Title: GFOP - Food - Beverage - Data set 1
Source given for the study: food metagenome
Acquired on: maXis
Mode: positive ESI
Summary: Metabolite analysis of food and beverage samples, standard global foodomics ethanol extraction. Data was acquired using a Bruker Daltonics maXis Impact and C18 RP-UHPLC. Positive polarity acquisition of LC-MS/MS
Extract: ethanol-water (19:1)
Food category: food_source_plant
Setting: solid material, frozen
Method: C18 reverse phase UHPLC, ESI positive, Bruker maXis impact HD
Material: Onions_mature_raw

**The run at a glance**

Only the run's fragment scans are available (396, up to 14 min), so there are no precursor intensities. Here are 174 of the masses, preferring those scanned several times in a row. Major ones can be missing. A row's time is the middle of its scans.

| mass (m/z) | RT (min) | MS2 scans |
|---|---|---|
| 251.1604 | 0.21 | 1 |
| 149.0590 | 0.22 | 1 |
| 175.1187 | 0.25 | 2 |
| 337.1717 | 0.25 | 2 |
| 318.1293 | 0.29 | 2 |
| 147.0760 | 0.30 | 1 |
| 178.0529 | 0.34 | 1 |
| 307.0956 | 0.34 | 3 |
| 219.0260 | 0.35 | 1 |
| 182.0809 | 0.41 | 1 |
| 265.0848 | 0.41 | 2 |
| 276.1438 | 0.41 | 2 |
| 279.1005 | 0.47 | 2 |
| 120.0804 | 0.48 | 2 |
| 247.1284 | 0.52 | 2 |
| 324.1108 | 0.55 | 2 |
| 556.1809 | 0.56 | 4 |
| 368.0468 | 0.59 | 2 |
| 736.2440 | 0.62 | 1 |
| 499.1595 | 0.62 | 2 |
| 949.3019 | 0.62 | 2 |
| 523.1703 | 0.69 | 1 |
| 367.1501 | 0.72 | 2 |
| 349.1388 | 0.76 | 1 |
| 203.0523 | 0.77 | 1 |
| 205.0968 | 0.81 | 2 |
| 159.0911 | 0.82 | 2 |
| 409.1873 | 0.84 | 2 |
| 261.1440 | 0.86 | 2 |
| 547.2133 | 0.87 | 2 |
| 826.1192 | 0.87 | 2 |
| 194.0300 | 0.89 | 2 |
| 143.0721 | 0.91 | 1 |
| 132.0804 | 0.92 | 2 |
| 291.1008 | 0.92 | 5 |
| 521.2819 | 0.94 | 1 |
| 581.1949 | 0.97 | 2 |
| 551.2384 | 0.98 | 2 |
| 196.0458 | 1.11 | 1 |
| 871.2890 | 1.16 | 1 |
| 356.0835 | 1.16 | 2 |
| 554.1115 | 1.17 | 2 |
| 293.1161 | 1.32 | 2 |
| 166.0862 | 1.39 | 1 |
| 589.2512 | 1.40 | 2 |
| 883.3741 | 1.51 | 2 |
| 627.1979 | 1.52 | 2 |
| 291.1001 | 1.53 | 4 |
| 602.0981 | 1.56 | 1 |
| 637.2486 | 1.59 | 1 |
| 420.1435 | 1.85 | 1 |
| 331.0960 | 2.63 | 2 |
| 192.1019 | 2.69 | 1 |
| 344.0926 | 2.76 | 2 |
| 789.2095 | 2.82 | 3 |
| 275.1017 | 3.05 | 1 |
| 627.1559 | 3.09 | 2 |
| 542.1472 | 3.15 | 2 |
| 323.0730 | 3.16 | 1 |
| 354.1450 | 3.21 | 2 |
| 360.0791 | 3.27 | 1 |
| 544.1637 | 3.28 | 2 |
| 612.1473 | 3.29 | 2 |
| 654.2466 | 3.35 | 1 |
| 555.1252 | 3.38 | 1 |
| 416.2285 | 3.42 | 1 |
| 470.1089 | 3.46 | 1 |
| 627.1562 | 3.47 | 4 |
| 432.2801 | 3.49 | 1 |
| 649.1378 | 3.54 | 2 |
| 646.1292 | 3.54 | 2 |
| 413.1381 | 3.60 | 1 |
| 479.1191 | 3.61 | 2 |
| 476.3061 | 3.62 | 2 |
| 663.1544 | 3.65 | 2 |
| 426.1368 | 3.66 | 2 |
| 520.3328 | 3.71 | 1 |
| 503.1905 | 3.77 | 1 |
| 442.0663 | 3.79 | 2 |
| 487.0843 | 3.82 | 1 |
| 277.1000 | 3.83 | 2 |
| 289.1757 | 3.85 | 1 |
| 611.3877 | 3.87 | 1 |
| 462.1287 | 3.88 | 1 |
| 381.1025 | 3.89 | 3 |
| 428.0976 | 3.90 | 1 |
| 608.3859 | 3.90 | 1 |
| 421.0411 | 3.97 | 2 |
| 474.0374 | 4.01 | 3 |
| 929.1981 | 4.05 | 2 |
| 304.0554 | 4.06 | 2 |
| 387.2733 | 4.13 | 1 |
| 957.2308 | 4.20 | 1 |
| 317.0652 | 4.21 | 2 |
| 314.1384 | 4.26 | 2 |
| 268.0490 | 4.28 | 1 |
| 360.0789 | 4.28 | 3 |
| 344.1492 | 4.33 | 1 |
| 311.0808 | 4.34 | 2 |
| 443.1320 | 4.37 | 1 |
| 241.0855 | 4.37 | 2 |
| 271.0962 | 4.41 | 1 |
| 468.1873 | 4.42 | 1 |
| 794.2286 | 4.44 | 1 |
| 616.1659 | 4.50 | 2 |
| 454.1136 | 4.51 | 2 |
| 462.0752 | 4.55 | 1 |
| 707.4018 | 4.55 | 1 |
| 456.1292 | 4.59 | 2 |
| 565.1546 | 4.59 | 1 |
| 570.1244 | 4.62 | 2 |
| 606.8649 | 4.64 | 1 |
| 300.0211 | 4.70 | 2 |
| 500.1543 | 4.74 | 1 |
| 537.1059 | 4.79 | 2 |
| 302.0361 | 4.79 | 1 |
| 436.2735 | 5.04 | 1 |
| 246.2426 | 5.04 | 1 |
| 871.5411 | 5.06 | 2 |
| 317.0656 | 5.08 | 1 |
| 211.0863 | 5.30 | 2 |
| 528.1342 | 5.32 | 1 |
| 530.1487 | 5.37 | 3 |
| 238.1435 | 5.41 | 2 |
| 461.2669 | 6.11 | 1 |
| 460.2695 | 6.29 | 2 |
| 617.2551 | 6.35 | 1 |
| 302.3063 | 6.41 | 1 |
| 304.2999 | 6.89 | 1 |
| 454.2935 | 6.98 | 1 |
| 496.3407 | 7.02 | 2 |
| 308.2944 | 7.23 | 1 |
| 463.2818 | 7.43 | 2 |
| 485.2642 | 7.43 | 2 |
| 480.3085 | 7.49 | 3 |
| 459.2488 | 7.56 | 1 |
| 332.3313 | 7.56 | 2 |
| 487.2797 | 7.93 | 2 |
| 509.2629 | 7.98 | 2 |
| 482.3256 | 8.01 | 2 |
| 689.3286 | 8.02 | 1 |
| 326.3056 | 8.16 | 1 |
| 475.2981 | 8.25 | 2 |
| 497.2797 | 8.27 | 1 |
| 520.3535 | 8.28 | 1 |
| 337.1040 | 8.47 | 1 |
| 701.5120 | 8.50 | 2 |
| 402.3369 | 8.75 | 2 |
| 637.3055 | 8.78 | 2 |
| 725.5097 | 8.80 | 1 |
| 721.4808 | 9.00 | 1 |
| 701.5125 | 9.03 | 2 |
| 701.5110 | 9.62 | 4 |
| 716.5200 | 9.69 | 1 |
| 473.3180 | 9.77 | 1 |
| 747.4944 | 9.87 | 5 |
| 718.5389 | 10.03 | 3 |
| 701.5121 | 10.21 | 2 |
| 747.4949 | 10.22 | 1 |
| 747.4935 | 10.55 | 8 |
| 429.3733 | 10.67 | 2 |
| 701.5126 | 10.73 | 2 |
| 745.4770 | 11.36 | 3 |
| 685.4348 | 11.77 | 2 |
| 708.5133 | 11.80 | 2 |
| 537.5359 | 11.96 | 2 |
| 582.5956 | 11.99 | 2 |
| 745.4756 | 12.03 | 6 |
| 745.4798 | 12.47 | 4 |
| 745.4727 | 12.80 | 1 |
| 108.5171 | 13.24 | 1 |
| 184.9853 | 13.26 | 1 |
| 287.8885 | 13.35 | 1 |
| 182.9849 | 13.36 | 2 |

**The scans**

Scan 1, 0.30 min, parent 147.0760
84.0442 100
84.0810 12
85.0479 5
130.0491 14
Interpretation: Likely Glutamine, NC(=O)CCC(N)C(=O)O (C5H10N2O3, [M+H]+). Estimated probability 0.89. Likely class: Carboxylic acids and derivatives.
Fragment ions:
84.0442: C4H6NO+
130.0491: C5H8NO3+
Candidates for C5H10N2O3 [M+H]+, with the chance of each:
89% Glutamine, NC(=O)CCC(N)C(=O)O
11% other

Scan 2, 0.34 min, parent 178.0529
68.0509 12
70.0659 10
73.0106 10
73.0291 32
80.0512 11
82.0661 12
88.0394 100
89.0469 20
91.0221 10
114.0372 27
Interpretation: [M+H]+ of C6H11NO3S; best candidate, uncertain: S-(1-Propenyl)-cysteine sulfoxide, CC=C[S+]([O-])CC(N)C(=O)O. Estimated probability 0.50. Likely class: Carboxylic acids and derivatives.
Fragment ions:
70.0659: C4H8N+
73.0106: C3H5S+
73.0291: C3H5O2+
88.0394: C3H6NO2+
114.0372: C5H8NS+
Candidates for C6H11NO3S [M+H]+, with the chance of each:
50% S-(1-Propenyl)-cysteine sulfoxide, CC=C[S+]([O-])CC(N)C(=O)O
50% other

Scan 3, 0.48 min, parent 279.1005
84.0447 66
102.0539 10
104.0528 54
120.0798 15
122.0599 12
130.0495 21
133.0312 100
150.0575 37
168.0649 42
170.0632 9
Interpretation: Tentative: gamma-Glutamylmethionine (C10H18N2O5S, [M+H]+), CSCCC(N=C(O)CCC(N)C(=O)O)C(=O)O, or a close isomer. Class: Organic acids and derivatives > Carboxylic acids and derivatives.
Fragment ions:
84.0447: C4H6NO+
102.0539: C4H8NO2+
104.0528: C4H10NS+
122.0599: C7H8NO+
130.0495: C5H8NO3+
133.0312: C5H9O2S+
150.0575: C5H12NO2S+
168.0649: C8H10NO3+
170.0632: C8H12NOS+

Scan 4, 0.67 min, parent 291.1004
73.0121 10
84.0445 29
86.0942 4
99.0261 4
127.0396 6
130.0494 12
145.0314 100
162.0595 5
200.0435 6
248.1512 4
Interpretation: C11H18N2O5S, [M+H]+: Glutamyl-S-allylcysteine or an isomer (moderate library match). C=CCSCC(NC(=O)CCC(N)C(=O)O)C(=O)O. Class: Organic acids and derivatives > Carboxylic acids and derivatives.
Fragment ions:
84.0445: C4H6NO+
99.0261: C5H7S+
130.0494: C5H8NO3+
145.0314: C6H9O2S+

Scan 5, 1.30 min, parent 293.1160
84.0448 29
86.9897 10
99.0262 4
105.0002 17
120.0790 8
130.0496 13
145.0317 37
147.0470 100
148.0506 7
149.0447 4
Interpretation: Likely CCCSCC(NC(=O)CCC(N)C(=O)O)C(=O)O (C11H20N2O5S, [M+H]+). Estimated probability 0.73. Likely class: Carboxylic acids and derivatives.
Fragment ions:
84.0448: C4H6NO+
86.9897: C3H3OS+
105.0002: C3H5O2S+
130.0496: C5H8NO3+ from *C(=O)CCC(N)C(=O)O
145.0317: C6H9O2S+
147.0470: C6H11O2S+ from *C(CSCCC)C(=O)O
149.0447: C5H9O5+
Candidates for C11H20N2O5S [M+H]+, with the chance of each:
73% CCCSCC(NC(=O)CCC(N)C(=O)O)C(=O)O
27% other

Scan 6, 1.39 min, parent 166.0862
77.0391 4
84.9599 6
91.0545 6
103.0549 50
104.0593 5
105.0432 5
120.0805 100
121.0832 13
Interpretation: [M+H]+ of C9H11NO2: Phenylalanine, NC(Cc1ccccc1)C(=O)O. Estimated probability 0.93. Likely class: Carboxylic acids and derivatives.
Fragment ions:
77.0391: C6H5+ phenyl
91.0545: C7H7+ benzyl/tropylium
103.0549: C8H7+
120.0805: C8H10N+ phenylalanine immonium
Candidates for C9H11NO2 [M+H]+, with the chance of each:
93% Phenylalanine, NC(Cc1ccccc1)C(=O)O
7% other

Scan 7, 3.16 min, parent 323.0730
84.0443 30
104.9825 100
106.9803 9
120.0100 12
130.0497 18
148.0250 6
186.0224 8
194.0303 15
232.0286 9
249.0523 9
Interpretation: Likely gamma-glutamyl-S-allylmercaptocysteine, C=CCSSCC(NC(=O)CCC(N)C(=O)O)C(=O)O (C11H18N2O5S2, [M+H]+). Estimated probability 0.75. Likely class: Carboxylic acids and derivatives.
Fragment ions:
84.0443: C4H6NO+
106.9803: C2H3O3S+
130.0497: C5H8NO3+ from *C(=O)CCC(N)C(=O)O
148.0250: C5H10NS2+
186.0224: C7H8NO3S+
194.0303: C6H12NO2S2+ from *NC(CSSCC=C)C(=O)O
249.0523: C8H13N2O5S+ from *SCC(NC(=O)CCC(N)C(=O)O)C(=O)O
Candidates for C11H18N2O5S2 [M+H]+, with the chance of each:
75% gamma-glutamyl-S-allylmercaptocysteine, C=CCSSCC(NC(=O)CCC(N)C(=O)O)C(=O)O
25% other

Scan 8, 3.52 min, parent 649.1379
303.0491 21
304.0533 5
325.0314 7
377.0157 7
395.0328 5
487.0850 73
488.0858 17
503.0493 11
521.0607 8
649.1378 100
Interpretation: [M+Na]+ of C27H30O17; a weak lead is q-Gal-glu, O=c1c(OC2OC(CO)C(O)C(O)C2O)c(-c2ccc(O)c(O)c2)oc2cc(OC3OC(CO)C(O)C(O)C3O)cc(O)c12 or something close to it. Estimated probability 0.52. Likely class: Flavonoids.
Fragment ions:
303.0491: C15H11O7+
325.0314: C15H10NaO7+
649.1378: C27H30NaO17+ precursor
Candidates for C27H30O17 [M+Na]+, with the chance of each:
10% q-Gal-glu, O=c1c(OC2OC(CO)C(O)C(O)C2O)c(-c2ccc(O)c(O)c2)oc2cc(OC3OC(CO)C(O)C(O)C3O)cc(O)c12
90% other

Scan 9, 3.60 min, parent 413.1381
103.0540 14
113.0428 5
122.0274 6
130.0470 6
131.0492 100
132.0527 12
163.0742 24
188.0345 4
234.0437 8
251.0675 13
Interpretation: C18H24N2O7S, [M+H]+, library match (level 2). SMILES COc1cc(C=CCNC(CCC(=O)NC(CS)C(=O)O)C(=O)O)ccc1O.
Fragment ions:
103.0540: C8H7+
122.0274: C3H8NO2S+
131.0492: C9H7O+
163.0742: C10H11O2+ from *CC=Cc1ccc(O)c(OC)c1
188.0345: C10H6NO3+
234.0437: C8H12NO5S+ from *C(CCC(=O)NC(CS)C(=O)O)C(=O)O
251.0675: C8H15N2O5S+ from *NC(CCC(=O)NC(CS)C(=O)O)C(=O)O

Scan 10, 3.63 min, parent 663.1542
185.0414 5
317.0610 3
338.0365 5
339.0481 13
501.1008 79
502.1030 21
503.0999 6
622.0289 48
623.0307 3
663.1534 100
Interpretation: [M+Na]+ of C28H32O17: Isorhamnetin-3,7-di-O-glucoside, COc1cc(-c2oc3cc(OC4OC(CO)C(O)C(O)C4O)cc(O)c3c(=O)c2OC2OC(CO)C(O)C(O)C2O)ccc1O, or an isomer much like it. Estimated probability 0.94. Likely class: Flavonoids.
Fragment ions:
185.0414: C6H10NaO5+
663.1534: C28H32NaO17+ precursor
Candidates for C28H32O17 [M+Na]+, with the chance of each:
10% Isorhamnetin-3,7-di-O-glucoside, COc1cc(-c2oc3cc(OC4OC(CO)C(O)C(O)C4O)cc(O)c3c(=O)c2OC2OC(CO)C(O)C(O)C2O)ccc1O
5% COc1ccc(-c2cc(=O)c3c(O)c(OC4OC(CO)C(O)C(O)C4O)c(O)c(OC4OC(CO)C(O)C(O)C4O)c3o2)cc1
4% COc1cc(-c2oc3cc(O)cc(O)c3c(=O)c2OC2OC(CO)C(O)C(O)C2O)ccc1OC1OC(CO)C(O)C(O)C1O
81% other

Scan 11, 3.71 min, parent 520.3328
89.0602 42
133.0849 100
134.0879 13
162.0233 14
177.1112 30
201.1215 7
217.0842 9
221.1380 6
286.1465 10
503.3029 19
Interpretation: Level 3: C22H46O12 | [M+NH4]+ | undecaethylene glycol or isomer | OCCOCCOCCOCCOCCOCCOCCOCCOCCOCCOCCO. (Organic oxygen compounds > Organooxygen compounds).
Fragment ions:
89.0602: C4H9O2+
133.0849: C6H13O3+
177.1112: C8H17O4+
221.1380: C10H21O5+
503.3029: C22H47O12+

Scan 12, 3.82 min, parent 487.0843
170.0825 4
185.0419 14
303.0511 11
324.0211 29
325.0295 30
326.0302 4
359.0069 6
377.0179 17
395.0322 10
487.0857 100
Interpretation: [M+Na]+ of C21H20O12: Hyperoside, O=c1c(OC2OC(CO)C(O)C(O)C2O)c(-c2ccc(O)c(O)c2)oc2cc(O)cc(O)c12, or an isomer much like it.

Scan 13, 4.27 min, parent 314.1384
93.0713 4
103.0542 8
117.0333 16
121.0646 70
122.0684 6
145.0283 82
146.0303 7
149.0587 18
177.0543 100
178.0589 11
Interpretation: Level 2: feruloyltyramine | C18H19NO4 | [M+H]+ | COc1cc(C=CC(O)=NCCc2ccc(O)cc2)ccc1O. (Benzenoids / Phenols).
Fragment ions:
103.0542: C8H7+
117.0333: C8H5O+
121.0646: C8H9O+ from *CCc1ccc(O)cc1
145.0283: C9H5O2+
149.0587: C9H9O2+ from *C=Cc1ccc(O)c(OC)c1
177.0543: C10H9O3+

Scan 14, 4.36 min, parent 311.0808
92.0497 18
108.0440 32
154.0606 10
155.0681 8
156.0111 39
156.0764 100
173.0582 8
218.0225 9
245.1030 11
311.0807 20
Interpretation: Likely Sulfadimethoxine, COc1cc(NS(=O)(=O)c2ccc(N)cc2)nc(OC)n1 (C12H14N4O4S, [M+H]+). Estimated probability 0.79. Likely class: Benzene and substituted derivatives.
Fragment ions:
92.0497: C6H6N+ from *c1ccc(N)cc1
108.0440: C6H6NO+
154.0606: C6H8N3O2+ from *Nc1cc(OC)nc(OC)n1
156.0111: C6H6NO2S+ from *S(=O)(=O)c1ccc(N)cc1
156.0764: C6H10N3O2+ from *Nc1cc(OC)nc(OC)n1
218.0225: C6H8N3O4S+ from *S(=O)(=O)Nc1cc(OC)nc(OC)n1
245.1030: C12H13N4O2+
311.0807: C12H15N4O4S+ precursor
Candidates for C12H14N4O4S [M+H]+, with the chance of each:
79% Sulfadimethoxine, COc1cc(NS(=O)(=O)c2ccc(N)cc2)nc(OC)n1
9% sulphamoprine, COc1cc(OC)nc(NS(=O)(=O)c2ccc(N)cc2)n1
5% Sulfadoxine, COc1ncnc(NS(=O)(=O)c2ccc(N)cc2)c1OC
7% other

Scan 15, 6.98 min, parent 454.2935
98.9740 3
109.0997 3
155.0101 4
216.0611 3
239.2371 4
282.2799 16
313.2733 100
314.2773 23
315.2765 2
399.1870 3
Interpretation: lysophosphatidylethanolamine; LPE 16:0; C21H44NO7P; [M+H]+. The spectrum gives chain length, not branching or attachment site.
Fragment ions:
282.2799: C18H36NO+
313.2733: C19H37O3+

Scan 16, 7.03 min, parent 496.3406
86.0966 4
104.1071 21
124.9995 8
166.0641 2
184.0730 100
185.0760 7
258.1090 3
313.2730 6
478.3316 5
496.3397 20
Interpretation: Lipid: LPC 16:0 (C24H50NO7P, [M+H]+).
Fragment ions:
86.0966: C5H12N+
104.1071: C5H14NO+
124.9995: C2H6O4P+
184.0730: C5H15NO4P+
313.2730: C19H37O3+
496.3397: C24H51NO7P+ precursor

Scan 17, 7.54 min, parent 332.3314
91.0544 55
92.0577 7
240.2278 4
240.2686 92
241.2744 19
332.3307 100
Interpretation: [M]+ of C23H42N: Benzyl-dimethyl-tetradecylammonium, CCCCCCCCCCCCCC[N+](C)(C)Cc1ccccc1, or an isomer much like it. Estimated probability 0.97. Likely class: Benzene and substituted derivatives.
Fragment ions:
91.0544: C7H7+
240.2686: C16H34N+
332.3307: C23H42N+ precursor

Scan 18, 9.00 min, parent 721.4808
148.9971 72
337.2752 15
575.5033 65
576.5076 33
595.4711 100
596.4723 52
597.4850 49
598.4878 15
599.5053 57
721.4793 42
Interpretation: [M+Na]+ of C39H71O8P: CCC=CCC=CCC=CCCCCCCCC(=O)OC(COC(=O)CCCCCCCCCCCCCCC)COP(=O)(O)OCC, or an isomer much like it. Estimated probability 0.90. Likely class: Glycerophospholipids.
Fragment ions:
148.9971: C2H7NaO4P+
337.2752: C21H37O3+
597.4850: C37H66NaO4+
721.4793: C39H71NaO8P+ precursor
Candidates for C39H71O8P [M+Na]+, with the chance of each:
31% CCC=CCC=CCC=CCCCCCCCC(=O)OC(COC(=O)CCCCCCCCCCCCCCC)COP(=O)(O)OCC
4% CCCC=CCC=CCCCCCCCC(=O)OC(COC(=O)CCCCCCCC=CCCCCCCCC)COP(=O)(O)OCC
3% CCC=CCC=CCC=CCCCCCCCCCC(=O)OC(COC(=O)CCCCCCCCCCCCC)COP(=O)(O)OCC
62% other

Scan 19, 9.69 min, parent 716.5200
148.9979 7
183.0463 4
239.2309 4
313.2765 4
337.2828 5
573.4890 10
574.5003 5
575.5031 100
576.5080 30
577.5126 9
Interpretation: Level 3: PE 34:2 | C39H74NO8P | [M+H]+. Sum composition; the individual chains are not resolved.
Fragment ions:
573.4890: C37H65O4+
575.5031: C37H67O4+

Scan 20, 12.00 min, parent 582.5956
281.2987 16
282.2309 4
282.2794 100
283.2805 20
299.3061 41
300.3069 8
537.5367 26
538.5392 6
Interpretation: [M+NH4]+ of C36H72N2O2; probably N-[2-(hexadecanoylamino)ethyl]octadecanamide, CCCCCCCCCCCCCCCCCC(=O)NCCNC(=O)CCCCCCCCCCCCCCC or a near isomer. Estimated probability 0.71.
Fragment ions:
282.2794: C18H36NO+
299.3061: C18H39N2O+
537.5367: C34H69N2O2+

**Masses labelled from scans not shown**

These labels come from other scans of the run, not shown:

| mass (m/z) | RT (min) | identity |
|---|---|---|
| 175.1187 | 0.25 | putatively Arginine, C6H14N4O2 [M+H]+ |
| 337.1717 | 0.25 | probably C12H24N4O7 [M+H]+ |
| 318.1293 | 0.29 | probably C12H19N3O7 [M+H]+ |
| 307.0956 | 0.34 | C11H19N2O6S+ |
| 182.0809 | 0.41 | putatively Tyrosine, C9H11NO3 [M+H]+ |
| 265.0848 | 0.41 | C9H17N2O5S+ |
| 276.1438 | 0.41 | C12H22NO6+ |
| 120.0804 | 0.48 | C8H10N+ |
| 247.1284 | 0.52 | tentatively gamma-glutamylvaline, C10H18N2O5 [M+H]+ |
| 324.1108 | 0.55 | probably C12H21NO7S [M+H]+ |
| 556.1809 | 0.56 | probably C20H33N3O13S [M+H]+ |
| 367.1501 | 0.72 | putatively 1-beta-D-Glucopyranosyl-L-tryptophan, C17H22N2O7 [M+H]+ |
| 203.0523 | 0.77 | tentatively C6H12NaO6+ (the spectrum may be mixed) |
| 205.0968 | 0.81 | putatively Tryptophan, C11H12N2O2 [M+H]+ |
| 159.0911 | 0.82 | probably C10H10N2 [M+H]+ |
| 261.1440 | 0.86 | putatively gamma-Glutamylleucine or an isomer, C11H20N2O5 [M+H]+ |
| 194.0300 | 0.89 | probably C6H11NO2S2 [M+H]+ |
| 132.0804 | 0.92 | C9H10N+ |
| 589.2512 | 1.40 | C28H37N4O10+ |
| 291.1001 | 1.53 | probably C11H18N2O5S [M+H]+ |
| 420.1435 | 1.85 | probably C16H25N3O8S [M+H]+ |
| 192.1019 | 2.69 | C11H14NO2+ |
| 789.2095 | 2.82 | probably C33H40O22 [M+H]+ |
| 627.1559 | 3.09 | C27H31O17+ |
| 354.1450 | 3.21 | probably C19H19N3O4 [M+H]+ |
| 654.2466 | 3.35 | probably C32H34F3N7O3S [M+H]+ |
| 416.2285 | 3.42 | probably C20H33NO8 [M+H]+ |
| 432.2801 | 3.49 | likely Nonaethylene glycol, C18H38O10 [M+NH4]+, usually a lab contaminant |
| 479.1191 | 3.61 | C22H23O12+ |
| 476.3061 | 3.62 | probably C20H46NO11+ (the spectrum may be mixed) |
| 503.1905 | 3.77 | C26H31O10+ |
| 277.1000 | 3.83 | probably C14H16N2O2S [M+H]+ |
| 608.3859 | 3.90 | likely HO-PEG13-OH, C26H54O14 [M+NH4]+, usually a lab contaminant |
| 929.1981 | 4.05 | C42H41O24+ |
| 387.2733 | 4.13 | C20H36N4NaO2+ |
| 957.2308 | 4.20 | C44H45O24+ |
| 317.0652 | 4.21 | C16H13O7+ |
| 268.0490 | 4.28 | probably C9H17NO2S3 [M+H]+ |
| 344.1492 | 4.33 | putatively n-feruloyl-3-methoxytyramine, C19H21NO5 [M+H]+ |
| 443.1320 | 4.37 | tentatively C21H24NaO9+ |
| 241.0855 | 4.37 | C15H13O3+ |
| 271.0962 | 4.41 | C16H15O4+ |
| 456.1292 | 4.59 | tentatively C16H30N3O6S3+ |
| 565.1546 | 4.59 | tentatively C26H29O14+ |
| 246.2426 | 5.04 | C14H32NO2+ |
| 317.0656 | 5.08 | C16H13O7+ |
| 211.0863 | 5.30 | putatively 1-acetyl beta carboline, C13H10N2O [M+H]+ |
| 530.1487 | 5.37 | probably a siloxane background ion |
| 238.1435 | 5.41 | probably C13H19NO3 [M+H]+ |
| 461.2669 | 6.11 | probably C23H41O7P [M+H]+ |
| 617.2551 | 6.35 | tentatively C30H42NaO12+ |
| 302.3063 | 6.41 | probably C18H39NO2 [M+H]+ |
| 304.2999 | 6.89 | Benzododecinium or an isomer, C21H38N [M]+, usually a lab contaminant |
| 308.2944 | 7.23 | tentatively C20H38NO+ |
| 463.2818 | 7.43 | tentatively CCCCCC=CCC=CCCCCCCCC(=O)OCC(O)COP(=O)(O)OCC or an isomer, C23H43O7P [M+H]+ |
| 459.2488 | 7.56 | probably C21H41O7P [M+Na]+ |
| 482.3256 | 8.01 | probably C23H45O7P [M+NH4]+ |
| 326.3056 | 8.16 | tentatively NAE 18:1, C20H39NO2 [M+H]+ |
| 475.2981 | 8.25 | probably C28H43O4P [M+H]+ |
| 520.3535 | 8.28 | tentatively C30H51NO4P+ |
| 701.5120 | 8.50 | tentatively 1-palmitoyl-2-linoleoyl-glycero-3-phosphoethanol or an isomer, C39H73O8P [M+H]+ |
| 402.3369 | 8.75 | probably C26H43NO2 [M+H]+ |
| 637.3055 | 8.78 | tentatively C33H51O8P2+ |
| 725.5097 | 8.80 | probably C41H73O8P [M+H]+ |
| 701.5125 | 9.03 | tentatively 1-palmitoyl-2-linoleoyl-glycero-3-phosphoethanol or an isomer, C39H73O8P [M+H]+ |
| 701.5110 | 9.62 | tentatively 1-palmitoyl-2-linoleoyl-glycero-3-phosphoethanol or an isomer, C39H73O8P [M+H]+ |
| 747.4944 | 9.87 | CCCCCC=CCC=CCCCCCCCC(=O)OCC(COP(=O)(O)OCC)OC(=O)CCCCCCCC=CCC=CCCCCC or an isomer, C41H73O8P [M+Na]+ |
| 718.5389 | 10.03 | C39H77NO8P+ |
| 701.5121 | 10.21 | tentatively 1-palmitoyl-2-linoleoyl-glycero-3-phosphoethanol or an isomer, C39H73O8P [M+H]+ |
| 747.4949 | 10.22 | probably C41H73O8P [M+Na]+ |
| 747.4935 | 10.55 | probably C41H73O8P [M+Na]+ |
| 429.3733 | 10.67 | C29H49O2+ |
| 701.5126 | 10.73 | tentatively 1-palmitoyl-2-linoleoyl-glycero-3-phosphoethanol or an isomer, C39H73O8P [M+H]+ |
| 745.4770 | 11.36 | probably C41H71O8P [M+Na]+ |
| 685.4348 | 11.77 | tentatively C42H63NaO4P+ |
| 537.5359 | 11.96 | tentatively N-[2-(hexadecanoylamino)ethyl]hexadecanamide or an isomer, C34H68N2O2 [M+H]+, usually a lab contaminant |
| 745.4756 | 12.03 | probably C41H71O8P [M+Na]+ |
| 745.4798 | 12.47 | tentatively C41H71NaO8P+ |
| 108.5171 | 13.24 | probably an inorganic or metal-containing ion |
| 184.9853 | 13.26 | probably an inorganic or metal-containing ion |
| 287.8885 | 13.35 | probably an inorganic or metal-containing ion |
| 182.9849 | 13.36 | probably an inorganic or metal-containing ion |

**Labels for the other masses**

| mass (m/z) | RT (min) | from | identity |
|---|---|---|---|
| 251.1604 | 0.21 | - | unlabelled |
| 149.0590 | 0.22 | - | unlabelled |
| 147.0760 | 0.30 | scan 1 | likely Glutamine, C5H10N2O3 [M+H]+ |
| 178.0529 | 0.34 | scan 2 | tentatively S-(1-Propenyl)-cysteine sulfoxide, C6H11NO3S [M+H]+ |
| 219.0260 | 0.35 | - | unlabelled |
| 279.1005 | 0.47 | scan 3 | tentatively gamma-Glutamylmethionine or an isomer, C10H18N2O5S [M+H]+ |
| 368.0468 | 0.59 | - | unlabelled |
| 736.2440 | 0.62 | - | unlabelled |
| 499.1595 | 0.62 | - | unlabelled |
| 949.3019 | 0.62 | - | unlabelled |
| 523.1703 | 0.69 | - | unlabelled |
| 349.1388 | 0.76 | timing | probably [M+H-H2O]+ of the molecule that gives 367.1501 (putatively 1-beta-D-Glucopyranosyl-L-tryptophan) |
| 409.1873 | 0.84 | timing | probably [2M+H]+ of the molecule that gives 205.0968 (putatively Tryptophan) |
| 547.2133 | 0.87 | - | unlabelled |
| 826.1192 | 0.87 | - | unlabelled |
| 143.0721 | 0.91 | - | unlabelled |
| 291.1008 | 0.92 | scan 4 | tentatively Glutamyl-S-allylcysteine or an isomer, C11H18N2O5S [M+H]+ |
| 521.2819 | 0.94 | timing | probably [2M+H]+ of the molecule that gives 261.1440 (putatively gamma-Glutamylleucine or an isomer) |
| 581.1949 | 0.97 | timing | probably [2M+H]+ of the molecule that gives 291.1008 (tentatively Glutamyl-S-allylcysteine or an isomer) |
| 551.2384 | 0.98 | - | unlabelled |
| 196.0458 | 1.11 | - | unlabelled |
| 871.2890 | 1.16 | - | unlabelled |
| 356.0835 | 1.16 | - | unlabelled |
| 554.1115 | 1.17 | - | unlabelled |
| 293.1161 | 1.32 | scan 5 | likely CCCSCC(NC(=O)CCC(N)C(=O)O)C(=O)O, C11H20N2O5S [M+H]+ |
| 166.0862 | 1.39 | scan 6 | Phenylalanine, C9H11NO2 [M+H]+ |
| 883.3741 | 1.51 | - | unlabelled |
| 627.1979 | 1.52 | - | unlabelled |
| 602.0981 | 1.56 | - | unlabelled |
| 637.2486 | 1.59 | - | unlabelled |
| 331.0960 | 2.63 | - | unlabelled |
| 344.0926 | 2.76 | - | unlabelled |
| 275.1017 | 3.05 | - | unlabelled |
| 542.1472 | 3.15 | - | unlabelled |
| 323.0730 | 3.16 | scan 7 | likely gamma-glutamyl-S-allylmercaptocysteine, C11H18N2O5S2 [M+H]+ |
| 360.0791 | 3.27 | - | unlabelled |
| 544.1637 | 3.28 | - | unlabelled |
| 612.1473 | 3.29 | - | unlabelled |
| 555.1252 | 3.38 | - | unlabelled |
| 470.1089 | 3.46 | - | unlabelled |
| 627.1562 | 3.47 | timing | probably [M+H]+ of the molecule that gives 649.1378 (tentatively q-Gal-glu or an isomer) |
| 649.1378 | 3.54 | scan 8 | tentatively q-Gal-glu or an isomer, C27H30O17 [M+Na]+ |
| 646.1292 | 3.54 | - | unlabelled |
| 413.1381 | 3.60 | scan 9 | putatively COc1cc(C=CCNC(CCC(=O)NC(CS)C(=O)O)C(=O)O)ccc1O, C18H24N2O7S [M+H]+ |
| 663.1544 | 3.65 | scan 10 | Isorhamnetin-3,7-di-O-glucoside or an isomer, C28H32O17 [M+Na]+ |
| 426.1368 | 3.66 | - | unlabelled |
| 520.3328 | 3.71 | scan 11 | tentatively undecaethylene glycol or an isomer, C22H46O12 [M+NH4]+, usually a lab contaminant |
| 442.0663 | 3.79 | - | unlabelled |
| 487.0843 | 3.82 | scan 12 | likely Hyperoside or an isomer, C21H20O12 [M+Na]+ |
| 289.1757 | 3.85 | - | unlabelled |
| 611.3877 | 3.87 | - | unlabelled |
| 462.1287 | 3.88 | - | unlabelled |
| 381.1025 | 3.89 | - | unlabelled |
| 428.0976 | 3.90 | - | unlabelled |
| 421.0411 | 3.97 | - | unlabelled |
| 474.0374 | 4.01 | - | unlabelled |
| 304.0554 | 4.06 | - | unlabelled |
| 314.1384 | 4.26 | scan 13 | putatively feruloyltyramine, C18H19NO4 [M+H]+ |
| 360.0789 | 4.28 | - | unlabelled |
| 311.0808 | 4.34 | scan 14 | likely Sulfadimethoxine, C12H14N4O4S [M+H]+, often an added standard |
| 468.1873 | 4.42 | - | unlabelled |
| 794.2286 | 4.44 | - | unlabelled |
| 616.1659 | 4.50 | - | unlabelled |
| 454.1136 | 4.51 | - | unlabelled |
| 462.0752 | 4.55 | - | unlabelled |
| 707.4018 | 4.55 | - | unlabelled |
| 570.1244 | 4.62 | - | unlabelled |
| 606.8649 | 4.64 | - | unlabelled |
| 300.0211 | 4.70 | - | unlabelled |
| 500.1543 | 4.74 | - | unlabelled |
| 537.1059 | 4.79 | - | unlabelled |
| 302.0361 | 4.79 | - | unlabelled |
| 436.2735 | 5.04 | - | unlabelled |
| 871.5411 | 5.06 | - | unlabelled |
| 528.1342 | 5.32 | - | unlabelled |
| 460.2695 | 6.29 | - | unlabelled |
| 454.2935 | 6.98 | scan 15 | LPE 16:0, C21H44NO7P [M+H]+ |
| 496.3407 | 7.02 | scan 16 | LPC 16:0, C24H50NO7P [M+H]+ |
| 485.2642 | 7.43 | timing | probably [M+Na]+ of the molecule that gives 463.2818 (tentatively CCCCCC=CCC=CCCCCCCCC(=O)OCC(O)COP(=O)(O)OCC or an isomer) |
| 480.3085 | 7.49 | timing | probably [M+NH4]+ of the molecule that gives 463.2818 (tentatively CCCCCC=CCC=CCCCCCCCC(=O)OCC(O)COP(=O)(O)OCC or an isomer) |
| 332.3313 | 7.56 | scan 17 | Benzyl-dimethyl-tetradecylammonium or an isomer, C23H42N [M]+, usually a lab contaminant |
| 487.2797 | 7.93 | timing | probably [M+Na]+ of the molecule that gives 482.3256 (C23H45O7P) |
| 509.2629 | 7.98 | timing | probably [M+2Na-H]+ of the molecule that gives 482.3256 (C23H45O7P) |
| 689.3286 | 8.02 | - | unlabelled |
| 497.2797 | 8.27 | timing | probably [M+Na]+ of the molecule that gives 475.2981 (C28H43O4P) |
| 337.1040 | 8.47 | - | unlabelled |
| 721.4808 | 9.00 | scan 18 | CCC=CCC=CCC=CCCCCCCCC(=O)OC(COC(=O)CCCCCCCCCCCCCCC)COP(=O)(O)OCC or an isomer, C39H71O8P [M+Na]+ |
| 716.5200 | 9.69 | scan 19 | PE 34:2, C39H74NO8P [M+H]+ |
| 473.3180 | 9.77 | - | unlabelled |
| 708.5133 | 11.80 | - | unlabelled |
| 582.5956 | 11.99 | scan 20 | likely N-[2-(hexadecanoylamino)ethyl]octadecanamide or an isomer, C36H72N2O2 [M+NH4]+, usually a lab contaminant |
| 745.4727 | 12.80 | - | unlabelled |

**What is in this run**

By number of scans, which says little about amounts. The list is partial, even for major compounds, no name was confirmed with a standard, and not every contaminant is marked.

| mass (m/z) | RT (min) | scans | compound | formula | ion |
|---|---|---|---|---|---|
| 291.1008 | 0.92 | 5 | tentatively Glutamyl-S-allylcysteine or an isomer | C11H18N2O5S | [M+H]+ |
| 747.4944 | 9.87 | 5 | CCCCCC=CCC=CCCCCCCCC(=O)OCC(COP(=O)(O)OCC)OC(=O)CCCCCCCC=CCC=CCCCCC or an isomer | C41H73O8P | [M+Na]+ |
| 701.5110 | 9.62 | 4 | tentatively 1-palmitoyl-2-linoleoyl-glycero-3-phosphoethanol or an isomer | C39H73O8P | [M+H]+ |
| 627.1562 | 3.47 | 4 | tentatively q-Gal-glu or an isomer | C27H30O17 | probably [M+H]+ |
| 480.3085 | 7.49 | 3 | tentatively CCCCCC=CCC=CCCCCCCCC(=O)OCC(O)COP(=O)(O)OCC or an isomer | C23H43O7P | probably [M+NH4]+ |
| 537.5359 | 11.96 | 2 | tentatively N-[2-(hexadecanoylamino)ethyl]hexadecanamide or an isomer, usually a lab contaminant | C34H68N2O2 | [M+H]+ |
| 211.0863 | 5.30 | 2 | putatively 1-acetyl beta carboline | C13H10N2O | [M+H]+ |
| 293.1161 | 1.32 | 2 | likely CCCSCC(NC(=O)CCC(N)C(=O)O)C(=O)O | C11H20N2O5S | [M+H]+ |
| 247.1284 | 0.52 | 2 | tentatively gamma-glutamylvaline | C10H18N2O5 | [M+H]+ |
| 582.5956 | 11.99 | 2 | likely N-[2-(hexadecanoylamino)ethyl]octadecanamide or an isomer, usually a lab contaminant | C36H72N2O2 | [M+NH4]+ |
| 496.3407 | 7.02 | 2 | LPC 16:0 | C24H50NO7P | [M+H]+ |
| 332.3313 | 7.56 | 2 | Benzyl-dimethyl-tetradecylammonium or an isomer, usually a lab contaminant | C23H42N | [M]+ |
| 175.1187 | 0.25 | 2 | putatively Arginine | C6H14N4O2 | [M+H]+ |
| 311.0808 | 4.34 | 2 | likely Sulfadimethoxine, often an added standard | C12H14N4O4S | [M+H]+ |
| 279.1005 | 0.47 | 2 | tentatively gamma-Glutamylmethionine or an isomer | C10H18N2O5S | [M+H]+ |
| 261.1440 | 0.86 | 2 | putatively gamma-Glutamylleucine or an isomer | C11H20N2O5 | [M+H]+ |
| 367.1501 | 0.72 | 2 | putatively 1-beta-D-Glucopyranosyl-L-tryptophan | C17H22N2O7 | [M+H]+ |
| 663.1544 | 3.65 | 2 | Isorhamnetin-3,7-di-O-glucoside or an isomer | C28H32O17 | [M+Na]+ |
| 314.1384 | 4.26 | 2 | putatively feruloyltyramine | C18H19NO4 | [M+H]+ |
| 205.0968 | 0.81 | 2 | putatively Tryptophan | C11H12N2O2 | [M+H]+ |
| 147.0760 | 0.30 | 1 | likely Glutamine | C5H10N2O3 | [M+H]+ |
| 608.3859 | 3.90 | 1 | likely HO-PEG13-OH, usually a lab contaminant | C26H54O14 | [M+NH4]+ |
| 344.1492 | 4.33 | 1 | putatively n-feruloyl-3-methoxytyramine | C19H21NO5 | [M+H]+ |
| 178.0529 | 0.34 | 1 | tentatively S-(1-Propenyl)-cysteine sulfoxide | C6H11NO3S | [M+H]+ |
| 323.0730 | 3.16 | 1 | likely gamma-glutamyl-S-allylmercaptocysteine | C11H18N2O5S2 | [M+H]+ |
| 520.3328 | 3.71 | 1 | tentatively undecaethylene glycol or an isomer, usually a lab contaminant | C22H46O12 | [M+NH4]+ |
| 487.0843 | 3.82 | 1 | likely Hyperoside or an isomer | C21H20O12 | [M+Na]+ |
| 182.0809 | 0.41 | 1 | putatively Tyrosine | C9H11NO3 | [M+H]+ |
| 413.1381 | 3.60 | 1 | putatively COc1cc(C=CCNC(CCC(=O)NC(CS)C(=O)O)C(=O)O)ccc1O | C18H24N2O7S | [M+H]+ |
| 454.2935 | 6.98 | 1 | LPE 16:0 | C21H44NO7P | [M+H]+ |
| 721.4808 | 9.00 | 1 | CCC=CCC=CCC=CCCCCCCCC(=O)OC(COC(=O)CCCCCCCCCCCCCCC)COP(=O)(O)OCC or an isomer | C39H71O8P | [M+Na]+ |
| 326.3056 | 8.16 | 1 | tentatively NAE 18:1 | C20H39NO2 | [M+H]+ |
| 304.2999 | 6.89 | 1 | Benzododecinium or an isomer, usually a lab contaminant | C21H38N | [M]+ |
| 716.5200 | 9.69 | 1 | PE 34:2 | C39H74NO8P | [M+H]+ |
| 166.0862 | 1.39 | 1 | Phenylalanine | C9H11NO2 | [M+H]+ |
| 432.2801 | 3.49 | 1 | likely Nonaethylene glycol, usually a lab contaminant | C18H38O10 | [M+NH4]+ |